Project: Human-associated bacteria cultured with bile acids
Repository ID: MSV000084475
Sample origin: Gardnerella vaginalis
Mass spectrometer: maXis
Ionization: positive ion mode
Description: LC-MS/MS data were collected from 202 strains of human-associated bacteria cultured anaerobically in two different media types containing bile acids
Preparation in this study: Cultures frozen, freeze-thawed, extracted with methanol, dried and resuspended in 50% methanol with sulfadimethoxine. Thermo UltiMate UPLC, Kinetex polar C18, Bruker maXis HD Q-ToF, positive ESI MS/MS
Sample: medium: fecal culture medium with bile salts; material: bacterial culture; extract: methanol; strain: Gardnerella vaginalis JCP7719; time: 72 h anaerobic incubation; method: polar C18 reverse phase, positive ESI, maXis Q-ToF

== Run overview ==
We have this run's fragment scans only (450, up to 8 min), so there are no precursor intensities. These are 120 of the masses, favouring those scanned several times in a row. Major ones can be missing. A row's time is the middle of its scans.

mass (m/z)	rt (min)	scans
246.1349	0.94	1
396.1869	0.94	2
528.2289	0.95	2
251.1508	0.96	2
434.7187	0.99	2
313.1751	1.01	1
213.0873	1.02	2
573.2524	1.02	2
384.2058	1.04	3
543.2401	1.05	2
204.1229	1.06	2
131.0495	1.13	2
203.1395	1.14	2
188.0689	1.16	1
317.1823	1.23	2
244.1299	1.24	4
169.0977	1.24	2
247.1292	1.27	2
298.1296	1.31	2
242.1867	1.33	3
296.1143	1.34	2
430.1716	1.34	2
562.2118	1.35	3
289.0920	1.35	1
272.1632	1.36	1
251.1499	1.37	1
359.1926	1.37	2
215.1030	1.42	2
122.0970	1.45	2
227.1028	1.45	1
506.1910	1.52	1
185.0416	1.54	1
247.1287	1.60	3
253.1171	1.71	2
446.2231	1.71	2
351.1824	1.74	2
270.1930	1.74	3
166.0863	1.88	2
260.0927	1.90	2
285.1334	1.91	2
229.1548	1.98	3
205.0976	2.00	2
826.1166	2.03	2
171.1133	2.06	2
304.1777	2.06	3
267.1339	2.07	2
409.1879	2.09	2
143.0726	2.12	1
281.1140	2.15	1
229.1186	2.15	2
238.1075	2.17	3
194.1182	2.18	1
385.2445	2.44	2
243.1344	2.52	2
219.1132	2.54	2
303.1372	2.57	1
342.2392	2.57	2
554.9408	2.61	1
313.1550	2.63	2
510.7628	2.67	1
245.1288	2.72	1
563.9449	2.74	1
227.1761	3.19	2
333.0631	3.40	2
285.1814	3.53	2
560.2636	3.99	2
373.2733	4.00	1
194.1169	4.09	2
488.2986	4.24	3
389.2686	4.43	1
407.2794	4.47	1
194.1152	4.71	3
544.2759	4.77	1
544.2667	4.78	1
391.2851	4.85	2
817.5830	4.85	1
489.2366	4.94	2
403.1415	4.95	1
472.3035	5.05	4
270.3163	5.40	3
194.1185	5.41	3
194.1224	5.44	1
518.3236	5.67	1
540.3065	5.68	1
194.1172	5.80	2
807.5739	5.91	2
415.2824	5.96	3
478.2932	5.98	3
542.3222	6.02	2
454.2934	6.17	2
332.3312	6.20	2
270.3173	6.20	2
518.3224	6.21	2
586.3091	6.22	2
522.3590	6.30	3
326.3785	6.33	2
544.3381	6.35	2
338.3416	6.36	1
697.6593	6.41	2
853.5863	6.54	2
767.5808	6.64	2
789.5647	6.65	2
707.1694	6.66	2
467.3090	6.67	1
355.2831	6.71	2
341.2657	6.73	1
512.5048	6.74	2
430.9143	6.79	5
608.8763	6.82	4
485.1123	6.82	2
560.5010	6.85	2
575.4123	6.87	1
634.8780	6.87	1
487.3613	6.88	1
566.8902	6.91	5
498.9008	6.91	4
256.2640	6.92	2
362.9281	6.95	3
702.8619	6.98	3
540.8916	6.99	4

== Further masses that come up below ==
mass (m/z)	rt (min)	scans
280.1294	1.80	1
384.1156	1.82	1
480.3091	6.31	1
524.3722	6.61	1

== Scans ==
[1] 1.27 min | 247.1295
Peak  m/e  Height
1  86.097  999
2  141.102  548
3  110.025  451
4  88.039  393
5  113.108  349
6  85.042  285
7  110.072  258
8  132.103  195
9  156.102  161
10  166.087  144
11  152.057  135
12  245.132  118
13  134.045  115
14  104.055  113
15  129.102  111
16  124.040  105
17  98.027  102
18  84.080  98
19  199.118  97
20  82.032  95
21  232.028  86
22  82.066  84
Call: [M+H]+ of C10H18N2O5; probably aspartylleucine, CC(C)CC(NC(=O)C(N)CC(=O)O)C(=O)O or a near isomer. Likely class: Carboxylic acids and derivatives.
Chance of each structure for C10H18N2O5 [M+H]+:
  aspartylleucine, CC(C)CC(NC(=O)C(N)CC(=O)O)C(=O)O, p=0.34
  Asp-Ile, CCC(C)C(NC(=O)C(N)CC(=O)O)C(=O)O, p=0.04
  not listed, p=0.62
Annotated peaks:
  82.066 = C5H8N+
  84.080 = C5H10N+
  86.097 = C5H12N+
  88.039 = C3H6NO2+
  113.108 = C6H13N2+
  124.040 = C6H6NO2+
  129.102 = C6H13N2O+
  134.045 = C4H8NO4+
  141.102 = C7H13N2O+
  156.102 = C8H14NO2+
  166.087 = C9H12NO2+

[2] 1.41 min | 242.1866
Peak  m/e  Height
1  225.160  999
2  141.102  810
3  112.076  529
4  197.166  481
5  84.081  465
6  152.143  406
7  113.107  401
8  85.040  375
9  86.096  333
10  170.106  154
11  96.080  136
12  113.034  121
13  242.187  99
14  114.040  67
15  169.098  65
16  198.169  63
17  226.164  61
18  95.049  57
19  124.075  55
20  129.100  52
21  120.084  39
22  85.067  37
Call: C12H24N3O2+; most likely C12H23N3O2 as [M+H]+. No structure assigned.
Chance of each structure for C12H23N3O2 [M+H]+:
  3-(4-aminobutyl)-6-(2-methylpropyl)piperazine-2,5-dione, CC(C)CC1NC(=O)C(CCCCN)NC1=O, p=0.25
  3-(4-aminobutyl)-6-[(2S)-butan-2-yl]piperazine-2,5-dione, CCC(C)C1NC(=O)C(CCCCN)NC1=O (in silico), p=0.06
  not listed, p=0.69
Annotated peaks:
  84.081 = C5H10N+
  85.040 = C3H5N2O+
  86.096 = C5H12N+
  95.049 = C6H7O+
  96.080 = C6H10N+
  112.076 = C6H10NO+
  113.034 = C4H5N2O2+
  113.107 = C6H13N2+
  124.075 = C7H10NO+
  141.102 = C7H13N2O+
  152.143 = C10H18N+
  169.098 = C8H13N2O2+
  197.166 = C11H21N2O+
  225.160 = C12H21N2O2+
  242.187 = C12H24N3O2+ precursor

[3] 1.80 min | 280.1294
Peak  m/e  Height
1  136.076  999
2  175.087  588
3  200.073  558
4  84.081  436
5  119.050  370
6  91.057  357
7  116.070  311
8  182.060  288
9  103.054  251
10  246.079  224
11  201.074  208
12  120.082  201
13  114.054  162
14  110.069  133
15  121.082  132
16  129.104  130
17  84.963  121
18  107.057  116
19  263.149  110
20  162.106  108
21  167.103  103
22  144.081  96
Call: Tentatively asparaginyl-phenylalanine, NC(=O)CC(N)C(=O)NC(Cc1ccccc1)C(=O)O or a related isomer (C13H17N3O4, [M+H]+). This scan alone may not settle the call.
Chance of each structure for C13H17N3O4 [M+H]+:
  asparaginyl-phenylalanine, NC(=O)CC(N)C(=O)NC(Cc1ccccc1)C(=O)O, p=0.25
  NC(=O)C(Cc1ccccc1)NC(=O)C(N)CC(=O)O, p=0.08
  Phe-Asn, NC(=O)CC(NC(=O)C(N)Cc1ccccc1)C(=O)O, p=0.03
  not listed, p=0.64
Annotated peaks:
  84.081 = C5H10N+
  103.054 = C8H7+
  114.054 = C5H8NO2+
  116.070 = C5H10NO2+
  136.076 = C8H10NO+
  144.081 = C10H10N+
  175.087 = C10H11N2O+
  182.060 = C12H8NO+

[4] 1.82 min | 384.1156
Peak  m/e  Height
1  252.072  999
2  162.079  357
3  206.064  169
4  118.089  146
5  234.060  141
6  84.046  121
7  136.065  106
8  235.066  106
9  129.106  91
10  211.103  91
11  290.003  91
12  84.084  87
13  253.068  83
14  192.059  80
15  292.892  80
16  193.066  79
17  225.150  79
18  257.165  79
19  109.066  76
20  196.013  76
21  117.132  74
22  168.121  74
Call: [M+H]+ of C14H17N5O8; best candidate, uncertain: S-N6-succinyladenosine, O=C(O)CC(Nc1ncnc2c1ncn2C1OC(CO)C(O)C1O)C(=O)O.
Chance of each structure for C14H17N5O8 [M+H]+:
  S-N6-succinyladenosine, O=C(O)CC(Nc1ncnc2c1ncn2C1OC(CO)C(O)C1O)C(=O)O, p=0.53
  not listed, p=0.47
Annotated peaks:
  162.079 = C9H10N2O+•
  234.060 = C8H12NO7+
  235.066 = C6H11N4O6+
  253.068 = C7H13N2O8+

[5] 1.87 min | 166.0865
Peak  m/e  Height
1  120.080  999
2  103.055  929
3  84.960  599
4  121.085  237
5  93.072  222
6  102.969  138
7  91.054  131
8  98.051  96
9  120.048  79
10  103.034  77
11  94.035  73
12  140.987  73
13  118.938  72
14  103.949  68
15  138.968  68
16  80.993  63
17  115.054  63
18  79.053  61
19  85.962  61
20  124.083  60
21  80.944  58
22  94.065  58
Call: Likely Phenylalanine, NC(Cc1ccccc1)C(=O)O (C9H11NO2, [M+H]+). Likely class: Carboxylic acids and derivatives. This scan alone may not settle the call.
Chance of each structure for C9H11NO2 [M+H]+:
  Phenylalanine, NC(Cc1ccccc1)C(=O)O, p=0.85
  not listed, p=0.15
Annotated peaks:
  79.053 = C6H7+ (*c1ccccc1)
  91.054 = C7H7+ benzyl/tropylium
  94.065 = C6H8N+
  103.055 = C8H7+
  120.080 = C8H10N+ phenylalanine immonium

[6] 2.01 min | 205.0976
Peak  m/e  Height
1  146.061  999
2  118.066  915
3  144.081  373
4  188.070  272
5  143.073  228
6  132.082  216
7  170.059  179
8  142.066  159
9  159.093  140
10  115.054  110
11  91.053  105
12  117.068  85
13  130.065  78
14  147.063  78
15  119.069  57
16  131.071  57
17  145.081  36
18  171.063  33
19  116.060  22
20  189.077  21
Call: [M+H]+, C11H12N2O2, NC(Cc1c[nH]c2ccccc12)C(=O)O, Tryptophan [level 2]. Class: Organoheterocyclic compounds / Indoles and derivatives.
Annotated peaks:
  91.053 = C7H7+
  115.054 = C9H7+
  118.066 = C8H8N+ (*c1c[nH]c2ccccc12)
  130.065 = C9H8N+ indolylmethyl (quinolinium)
  132.082 = C9H10N+ (*Cc1c[nH]c2ccccc12)
  143.073 = C10H9N+•
  144.081 = C10H10N+
  146.061 = C9H8NO+
  170.059 = C11H8NO+
  188.070 = C11H10NO2+

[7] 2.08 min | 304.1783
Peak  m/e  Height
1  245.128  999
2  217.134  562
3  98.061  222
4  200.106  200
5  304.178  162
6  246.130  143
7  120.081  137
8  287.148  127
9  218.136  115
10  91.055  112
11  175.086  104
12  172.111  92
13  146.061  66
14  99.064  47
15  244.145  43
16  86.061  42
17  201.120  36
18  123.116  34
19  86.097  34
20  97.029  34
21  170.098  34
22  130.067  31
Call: [M+H]+ of C15H21N5O2; probably N=C(N)NCCCC1NC(=O)C(Cc2ccccc2)NC1=O or a near isomer. Likely class: Carboxylic acids and derivatives.
Annotated peaks:
  86.061 = C4H8NO+
  91.055 = C7H7+
  98.061 = C5H8NO+
  120.081 = C8H10N+
  172.111 = C12H14N+
  175.086 = C10H11N2O+
  200.106 = C13H14NO+
  217.134 = C13H17N2O+
  244.145 = C14H18N3O+
  245.128 = C14H17N2O2+
  304.178 = C15H22N5O2+ precursor

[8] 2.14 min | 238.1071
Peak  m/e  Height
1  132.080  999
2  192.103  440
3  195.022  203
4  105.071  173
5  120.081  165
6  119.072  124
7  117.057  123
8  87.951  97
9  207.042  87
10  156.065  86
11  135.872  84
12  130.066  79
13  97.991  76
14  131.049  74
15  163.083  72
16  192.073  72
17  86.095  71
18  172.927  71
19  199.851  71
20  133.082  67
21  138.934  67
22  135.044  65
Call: C12H16NO4+; most likely C12H15NO4 as [M+H]+. No structure assigned. Likely class: Carboxylic acids and derivatives.
Annotated peaks:
  86.095 = C5H12N+
  117.057 = C8H7N+•
  120.081 = C8H10N+
  130.066 = C9H8N+
  131.049 = C9H7O+
  132.080 = C9H10N+
  135.044 = C8H7O2+
  156.065 = C7H10NO3+
  192.103 = C11H14NO2+

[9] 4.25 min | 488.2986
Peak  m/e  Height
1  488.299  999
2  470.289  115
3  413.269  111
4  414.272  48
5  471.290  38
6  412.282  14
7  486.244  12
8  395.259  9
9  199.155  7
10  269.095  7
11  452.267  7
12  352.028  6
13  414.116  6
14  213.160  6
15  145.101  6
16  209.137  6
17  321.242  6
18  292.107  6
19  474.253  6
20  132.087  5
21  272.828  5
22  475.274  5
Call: [M+Na]+ of C26H43NO6; probably glycocholic acid, CC(CCC(=O)NCC(=O)O)C1CCC2C3C(O)CC4CC(O)CCC4(C)C3CC(O)C12C or a near isomer. Likely class: Steroids and steroid derivatives.
Chance of each structure for C26H43NO6 [M+Na]+:
  glycocholic acid, CC(CCC(=O)NCC(=O)O)C1CCC2C3C(O)CC4CC(O)CCC4(C)C3CC(O)C12C, p=0.37
  CC(CCC(=O)NCC(=O)O)C1CCC2C3CC(O)C4CC(O)CCC4(C)C3CC(O)C12C, p=0.11
  CC(CCC(=O)NCC(=O)O)C1CCC2C3(O)CCC4CC(O)CCC4(C)C3CC(O)C12C, p=0.05
  not listed, p=0.47
Annotated peaks:
  145.101 = C11H13+
  321.242 = C20H33O3+
  395.259 = C26H35O3+
  412.282 = C24H39NNaO3+
  413.269 = C26H37O4+
  470.289 = C26H41NNaO5+
  488.299 = C26H43NNaO6+ precursor

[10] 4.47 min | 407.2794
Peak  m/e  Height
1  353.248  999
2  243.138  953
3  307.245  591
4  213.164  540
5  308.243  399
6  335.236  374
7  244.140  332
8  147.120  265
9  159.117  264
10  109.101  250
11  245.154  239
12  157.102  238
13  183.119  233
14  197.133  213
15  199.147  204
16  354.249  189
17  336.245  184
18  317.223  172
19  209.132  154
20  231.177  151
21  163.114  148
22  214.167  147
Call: Likely 3-alpha-7-beta-12-keto, CC(CCC(=O)O)C1CCC2C3C(O)CC4CC(O)CCC4(C)C3CC(=O)C12C (C24H38O5, [M+H]+).

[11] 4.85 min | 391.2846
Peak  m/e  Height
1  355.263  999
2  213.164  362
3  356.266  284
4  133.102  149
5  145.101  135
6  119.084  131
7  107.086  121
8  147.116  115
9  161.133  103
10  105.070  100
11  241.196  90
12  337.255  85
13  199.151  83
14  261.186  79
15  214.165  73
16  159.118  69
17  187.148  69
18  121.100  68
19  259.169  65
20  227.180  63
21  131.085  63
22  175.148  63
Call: Level 2: cholic acid | C24H40O5 | [M+H-H2O]+ | C12CC(O)C3(C)C(C(C)CCC(=O)O)CCC3C1C(O)CC1CC(O)CCC12C Ambiguous: CC(CCC(=O)O)C1CCC2(O)C3C(O)CC4CC(O)CCC4(C)C3CCC12C fits too. Belongs to Steroids and steroid derivatives.
Annotated peaks:
  105.070 = C8H9+
  107.086 = C8H11+
  121.100 = C9H13+
  131.085 = C10H11+
  133.102 = C10H13+
  145.101 = C11H13+
  161.133 = C12H17+
  175.148 = C13H19+
  187.148 = C14H19+
  213.164 = C16H21+
  227.180 = C17H23+
  241.196 = C18H25+
  259.169 = C17H23O2+
  261.186 = C17H25O2+
  355.263 = C24H35O2+

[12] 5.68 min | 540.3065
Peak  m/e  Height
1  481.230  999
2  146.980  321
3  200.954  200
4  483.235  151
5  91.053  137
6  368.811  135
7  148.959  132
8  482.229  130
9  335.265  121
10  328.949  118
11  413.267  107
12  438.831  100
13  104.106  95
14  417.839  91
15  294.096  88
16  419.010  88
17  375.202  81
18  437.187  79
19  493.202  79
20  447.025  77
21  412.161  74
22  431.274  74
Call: A weak lead: LPC 18:3, C26H48NO7P, [M+Na]+.
Annotated peaks:
  91.053 = C7H7+
  104.106 = C5H14NO+
  481.230 = C23H39NaO7P+
  482.229 = C22H38NNaO7P+

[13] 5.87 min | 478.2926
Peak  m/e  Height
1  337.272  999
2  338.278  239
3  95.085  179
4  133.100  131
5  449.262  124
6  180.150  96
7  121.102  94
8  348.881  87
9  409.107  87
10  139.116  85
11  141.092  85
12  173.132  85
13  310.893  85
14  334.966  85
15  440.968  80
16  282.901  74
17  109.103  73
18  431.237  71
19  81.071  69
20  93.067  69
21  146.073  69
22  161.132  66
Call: Level 3: LPE 18:2 | C23H44NO7P | [M+H]+.
Annotated peaks:
  81.071 = C6H9+
  95.085 = C7H11+
  121.102 = C9H13+
  133.100 = C10H13+
  161.132 = C12H17+
  173.132 = C13H17+
  337.272 = C21H37O3+

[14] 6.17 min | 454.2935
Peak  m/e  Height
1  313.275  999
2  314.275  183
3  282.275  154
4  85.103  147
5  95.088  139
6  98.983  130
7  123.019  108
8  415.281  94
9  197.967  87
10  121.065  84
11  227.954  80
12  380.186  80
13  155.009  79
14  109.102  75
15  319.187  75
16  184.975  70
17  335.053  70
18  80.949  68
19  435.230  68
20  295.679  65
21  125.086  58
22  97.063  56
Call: Level 3: LPE 16:0 | C21H44NO7P | [M+H]+. Branching and the place of the chain on the backbone are not determined.
Annotated peaks:
  109.102 = C8H13+
  121.065 = C8H9O+
  313.275 = C19H37O3+
  415.281 = C19H44O7P+

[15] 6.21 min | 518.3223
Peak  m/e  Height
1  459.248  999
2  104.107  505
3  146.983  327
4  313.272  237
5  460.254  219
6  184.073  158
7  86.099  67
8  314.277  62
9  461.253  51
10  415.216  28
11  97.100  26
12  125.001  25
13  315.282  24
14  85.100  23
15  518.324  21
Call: [M+Na]+ of C24H50NO7P. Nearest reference: LPC 16:0; the fit is partial. The spectrum gives chain length, not branching or attachment site. (lysophosphatidylcholine).
Annotated peaks:
  85.100 = C6H13+
  97.100 = C7H13+
  104.107 = C5H14NO+
  146.983 = C4H4O4P+
  313.272 = C19H37O3+
  459.248 = C21H41NaO7P+
  518.324 = C24H50NNaO7P+ precursor

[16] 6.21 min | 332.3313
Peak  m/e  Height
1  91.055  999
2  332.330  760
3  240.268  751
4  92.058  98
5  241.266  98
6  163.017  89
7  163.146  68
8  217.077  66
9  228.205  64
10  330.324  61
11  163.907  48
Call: [M]+ of C23H42N; probably Benzyl-dimethyl-tetradecylammonium, CCCCCCCCCCCCCC[N+](C)(C)Cc1ccccc1 or a near isomer. Likely class: Benzene and substituted derivatives. This scan alone may not settle the call.
Chance of each structure for C23H42N [M]+:
  Benzyl-dimethyl-tetradecylammonium, CCCCCCCCCCCCCC[N+](C)(C)Cc1ccccc1, p=0.35
  benzyl-dodecyl-methyl-propylazanium, CCCCCCCCCCCC[N+](C)(CCC)Cc1ccccc1, p=0.03
  not listed, p=0.62
Annotated peaks:
  91.055 = C7H7+
  240.268 = C16H34N+

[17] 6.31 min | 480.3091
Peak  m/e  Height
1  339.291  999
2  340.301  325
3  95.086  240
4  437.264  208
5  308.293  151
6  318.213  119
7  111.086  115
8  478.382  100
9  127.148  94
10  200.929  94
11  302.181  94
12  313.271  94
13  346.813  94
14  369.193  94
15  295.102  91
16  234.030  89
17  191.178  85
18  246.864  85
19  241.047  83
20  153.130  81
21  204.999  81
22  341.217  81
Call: Probably LPE 18:1, C23H46NO7P, as [M+H]+.
Annotated peaks:
  95.086 = C7H11+
  127.148 = C9H19+
  191.178 = C14H23+
  241.047 = C7H14O7P+
  308.293 = C20H38NO+
  339.291 = C21H39O3+
  437.264 = C21H42O7P+

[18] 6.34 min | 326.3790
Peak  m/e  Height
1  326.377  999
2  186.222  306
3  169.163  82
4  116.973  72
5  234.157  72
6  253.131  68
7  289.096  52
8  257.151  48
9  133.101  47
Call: Tentatively Didecyl-dimethylammonium, CCCCCCCCCC[N+](C)(C)CCCCCCCCCC or a related isomer (C22H48N, [M]+).

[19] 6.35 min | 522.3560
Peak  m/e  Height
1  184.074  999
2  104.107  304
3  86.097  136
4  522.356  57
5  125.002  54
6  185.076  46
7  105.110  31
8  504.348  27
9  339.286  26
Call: Lipid: LPC 18:1 (C26H52NO7P, [M+H]+).
Annotated peaks:
  86.097 = C5H12N+
  104.107 = C5H14NO+
  184.074 = C5H15NO4P+
  522.356 = C26H53NO7P+ precursor

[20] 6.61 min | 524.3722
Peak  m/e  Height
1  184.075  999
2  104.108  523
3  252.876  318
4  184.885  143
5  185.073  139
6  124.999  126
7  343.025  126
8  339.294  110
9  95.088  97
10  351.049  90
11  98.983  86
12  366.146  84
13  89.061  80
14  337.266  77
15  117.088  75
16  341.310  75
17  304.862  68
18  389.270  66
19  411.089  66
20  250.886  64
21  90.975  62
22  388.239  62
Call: LPC 18:0, C26H54NO7P, [M+H]+; lysophosphatidylcholine by its class-specific fragments.
Annotated peaks:
  104.108 = C5H14NO+
  124.999 = C2H6O4P+
  184.075 = C12H10NO+
  339.294 = C24H37N+•

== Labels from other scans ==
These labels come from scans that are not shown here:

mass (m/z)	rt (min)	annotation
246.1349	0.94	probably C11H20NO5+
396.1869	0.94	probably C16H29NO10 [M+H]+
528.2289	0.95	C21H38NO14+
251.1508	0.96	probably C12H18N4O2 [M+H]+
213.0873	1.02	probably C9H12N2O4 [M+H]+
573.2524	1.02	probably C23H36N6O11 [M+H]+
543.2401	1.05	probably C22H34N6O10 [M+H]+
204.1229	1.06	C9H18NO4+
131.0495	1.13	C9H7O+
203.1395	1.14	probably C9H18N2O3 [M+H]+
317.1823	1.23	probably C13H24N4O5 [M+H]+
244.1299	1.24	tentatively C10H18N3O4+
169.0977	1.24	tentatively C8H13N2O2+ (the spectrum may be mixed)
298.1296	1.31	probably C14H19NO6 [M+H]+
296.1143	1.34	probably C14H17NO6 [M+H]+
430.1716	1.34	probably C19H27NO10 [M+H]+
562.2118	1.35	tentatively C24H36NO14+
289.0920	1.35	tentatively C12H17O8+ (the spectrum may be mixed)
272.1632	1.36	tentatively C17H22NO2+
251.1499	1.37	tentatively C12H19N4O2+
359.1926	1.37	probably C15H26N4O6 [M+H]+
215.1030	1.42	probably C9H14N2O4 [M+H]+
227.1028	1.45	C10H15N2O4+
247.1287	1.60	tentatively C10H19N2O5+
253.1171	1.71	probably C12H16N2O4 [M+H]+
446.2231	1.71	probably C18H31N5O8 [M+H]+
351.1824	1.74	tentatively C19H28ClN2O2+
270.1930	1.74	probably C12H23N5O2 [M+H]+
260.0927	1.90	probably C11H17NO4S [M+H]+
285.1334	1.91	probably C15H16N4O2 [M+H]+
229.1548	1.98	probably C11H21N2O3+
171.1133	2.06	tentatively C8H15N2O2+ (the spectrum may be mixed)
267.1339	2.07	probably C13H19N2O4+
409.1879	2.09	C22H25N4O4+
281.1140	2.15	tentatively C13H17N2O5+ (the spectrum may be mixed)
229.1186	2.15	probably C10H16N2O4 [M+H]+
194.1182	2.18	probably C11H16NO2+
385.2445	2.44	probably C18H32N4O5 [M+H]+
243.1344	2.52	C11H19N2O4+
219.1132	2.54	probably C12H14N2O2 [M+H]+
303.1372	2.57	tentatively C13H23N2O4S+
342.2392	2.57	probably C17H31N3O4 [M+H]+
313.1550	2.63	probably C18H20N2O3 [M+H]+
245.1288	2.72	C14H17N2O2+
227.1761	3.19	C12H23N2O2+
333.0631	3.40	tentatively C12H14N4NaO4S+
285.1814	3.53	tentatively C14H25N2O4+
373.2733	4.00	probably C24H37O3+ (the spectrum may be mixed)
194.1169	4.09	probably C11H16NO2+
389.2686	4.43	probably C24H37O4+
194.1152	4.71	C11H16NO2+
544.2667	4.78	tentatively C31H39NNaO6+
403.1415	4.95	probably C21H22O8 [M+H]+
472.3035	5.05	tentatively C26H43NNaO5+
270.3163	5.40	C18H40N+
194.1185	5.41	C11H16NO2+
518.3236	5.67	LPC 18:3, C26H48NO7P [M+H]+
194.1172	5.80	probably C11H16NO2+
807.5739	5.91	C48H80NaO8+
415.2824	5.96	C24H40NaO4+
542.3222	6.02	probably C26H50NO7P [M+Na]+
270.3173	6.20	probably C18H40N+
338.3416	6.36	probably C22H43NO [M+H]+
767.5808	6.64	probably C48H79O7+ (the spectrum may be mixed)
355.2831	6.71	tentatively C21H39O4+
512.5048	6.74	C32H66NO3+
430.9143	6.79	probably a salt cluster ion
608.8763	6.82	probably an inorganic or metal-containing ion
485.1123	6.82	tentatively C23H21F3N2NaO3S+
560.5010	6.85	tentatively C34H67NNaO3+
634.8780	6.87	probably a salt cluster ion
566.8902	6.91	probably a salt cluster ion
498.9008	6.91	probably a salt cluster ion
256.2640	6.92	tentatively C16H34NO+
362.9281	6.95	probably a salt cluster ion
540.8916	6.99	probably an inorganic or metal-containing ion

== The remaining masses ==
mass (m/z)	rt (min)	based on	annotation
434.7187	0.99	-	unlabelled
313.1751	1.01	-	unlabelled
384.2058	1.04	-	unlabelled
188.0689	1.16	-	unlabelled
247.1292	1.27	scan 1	likely aspartylleucine or an isomer, C10H18N2O5 [M+H]+
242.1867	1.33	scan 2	probably C12H23N3O2 [M+H]+
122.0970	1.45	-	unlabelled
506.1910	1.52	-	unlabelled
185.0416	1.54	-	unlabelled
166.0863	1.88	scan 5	likely Phenylalanine, C9H11NO2 [M+H]+
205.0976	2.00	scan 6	putatively Tryptophan, C11H12N2O2 [M+H]+
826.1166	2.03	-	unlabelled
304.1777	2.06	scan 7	likely N=C(N)NCCCC1NC(=O)C(Cc2ccccc2)NC1=O or an isomer, C15H21N5O2 [M+H]+
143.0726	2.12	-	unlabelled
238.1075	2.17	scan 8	probably C12H15NO4 [M+H]+
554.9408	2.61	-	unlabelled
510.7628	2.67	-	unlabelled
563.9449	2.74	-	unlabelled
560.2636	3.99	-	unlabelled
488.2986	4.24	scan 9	likely glycocholic acid or an isomer, C26H43NO6 [M+Na]+
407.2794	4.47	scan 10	likely 3-alpha-7-beta-12-keto, C24H38O5 [M+H]+
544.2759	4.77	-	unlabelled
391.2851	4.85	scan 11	putatively cholic acid or an isomer, C24H40O5 [M+H-H2O]+
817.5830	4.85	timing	probably [2M+H]+ of the molecule that gives 391.2851 (putatively cholic acid or an isomer)
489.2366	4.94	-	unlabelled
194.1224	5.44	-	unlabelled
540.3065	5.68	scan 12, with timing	probably [M+Na]+ of the molecule that gives 518.3236 (LPC 18:3)
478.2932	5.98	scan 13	LPE 18:2, C23H44NO7P [M+H]+
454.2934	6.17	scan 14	LPE 16:0, C21H44NO7P [M+H]+
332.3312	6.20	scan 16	likely Benzyl-dimethyl-tetradecylammonium or an isomer, C23H42N [M]+, usually a lab contaminant
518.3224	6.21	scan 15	tentatively LPC 16:0 or an isomer, C24H50NO7P [M+Na]+
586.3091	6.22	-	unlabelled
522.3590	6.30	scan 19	LPC 18:1, C26H52NO7P [M+H]+
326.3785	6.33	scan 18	tentatively Didecyl-dimethylammonium or an isomer, C22H48N [M]+, usually a lab contaminant
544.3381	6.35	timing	probably [M+Na]+ of the molecule that gives 522.3590 (LPC 18:1)
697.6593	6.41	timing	probably [2M+Na]+ of the molecule that gives 338.3416 (C22H43NO)
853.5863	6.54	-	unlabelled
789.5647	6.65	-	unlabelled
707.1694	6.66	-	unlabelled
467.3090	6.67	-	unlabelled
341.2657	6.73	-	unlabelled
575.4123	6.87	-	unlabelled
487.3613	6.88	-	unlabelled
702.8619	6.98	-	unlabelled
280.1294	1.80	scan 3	tentatively asparaginyl-phenylalanine or an isomer, C13H17N3O4 [M+H]+
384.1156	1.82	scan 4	tentatively S-N6-succinyladenosine, C14H17N5O8 [M+H]+
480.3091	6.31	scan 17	likely LPE 18:1, C23H46NO7P [M+H]+
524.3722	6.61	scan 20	LPC 18:0, C26H54NO7P [M+H]+

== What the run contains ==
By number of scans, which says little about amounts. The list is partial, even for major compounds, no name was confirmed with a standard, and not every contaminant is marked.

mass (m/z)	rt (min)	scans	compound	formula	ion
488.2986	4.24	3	likely glycocholic acid or an isomer	C26H43NO6	[M+Na]+
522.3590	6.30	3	LPC 18:1	C26H52NO7P	[M+H]+
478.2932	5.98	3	LPE 18:2	C23H44NO7P	[M+H]+
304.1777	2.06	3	likely N=C(N)NCCCC1NC(=O)C(Cc2ccccc2)NC1=O or an isomer	C15H21N5O2	[M+H]+
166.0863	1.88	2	likely Phenylalanine	C9H11NO2	[M+H]+
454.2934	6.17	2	LPE 16:0	C21H44NO7P	[M+H]+
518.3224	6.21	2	tentatively LPC 16:0 or an isomer	C24H50NO7P	[M+Na]+
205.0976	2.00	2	putatively Tryptophan	C11H12N2O2	[M+H]+
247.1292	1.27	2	likely aspartylleucine or an isomer	C10H18N2O5	[M+H]+
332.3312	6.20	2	likely Benzyl-dimethyl-tetradecylammonium or an isomer, usually a lab contaminant	C23H42N	[M]+
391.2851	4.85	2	putatively cholic acid or an isomer	C24H40O5	[M+H-H2O]+
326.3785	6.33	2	tentatively Didecyl-dimethylammonium or an isomer, usually a lab contaminant	C22H48N	[M]+
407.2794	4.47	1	likely 3-alpha-7-beta-12-keto	C24H38O5	[M+H]+
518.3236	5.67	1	LPC 18:3	C26H48NO7P	[M+H]+
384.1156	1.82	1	tentatively S-N6-succinyladenosine	C14H17N5O8	[M+H]+
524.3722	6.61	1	LPC 18:0	C26H54NO7P	[M+H]+
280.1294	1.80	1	tentatively asparaginyl-phenylalanine or an isomer	C13H17N3O4	[M+H]+
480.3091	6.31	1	likely LPE 18:1	C23H46NO7P	[M+H]+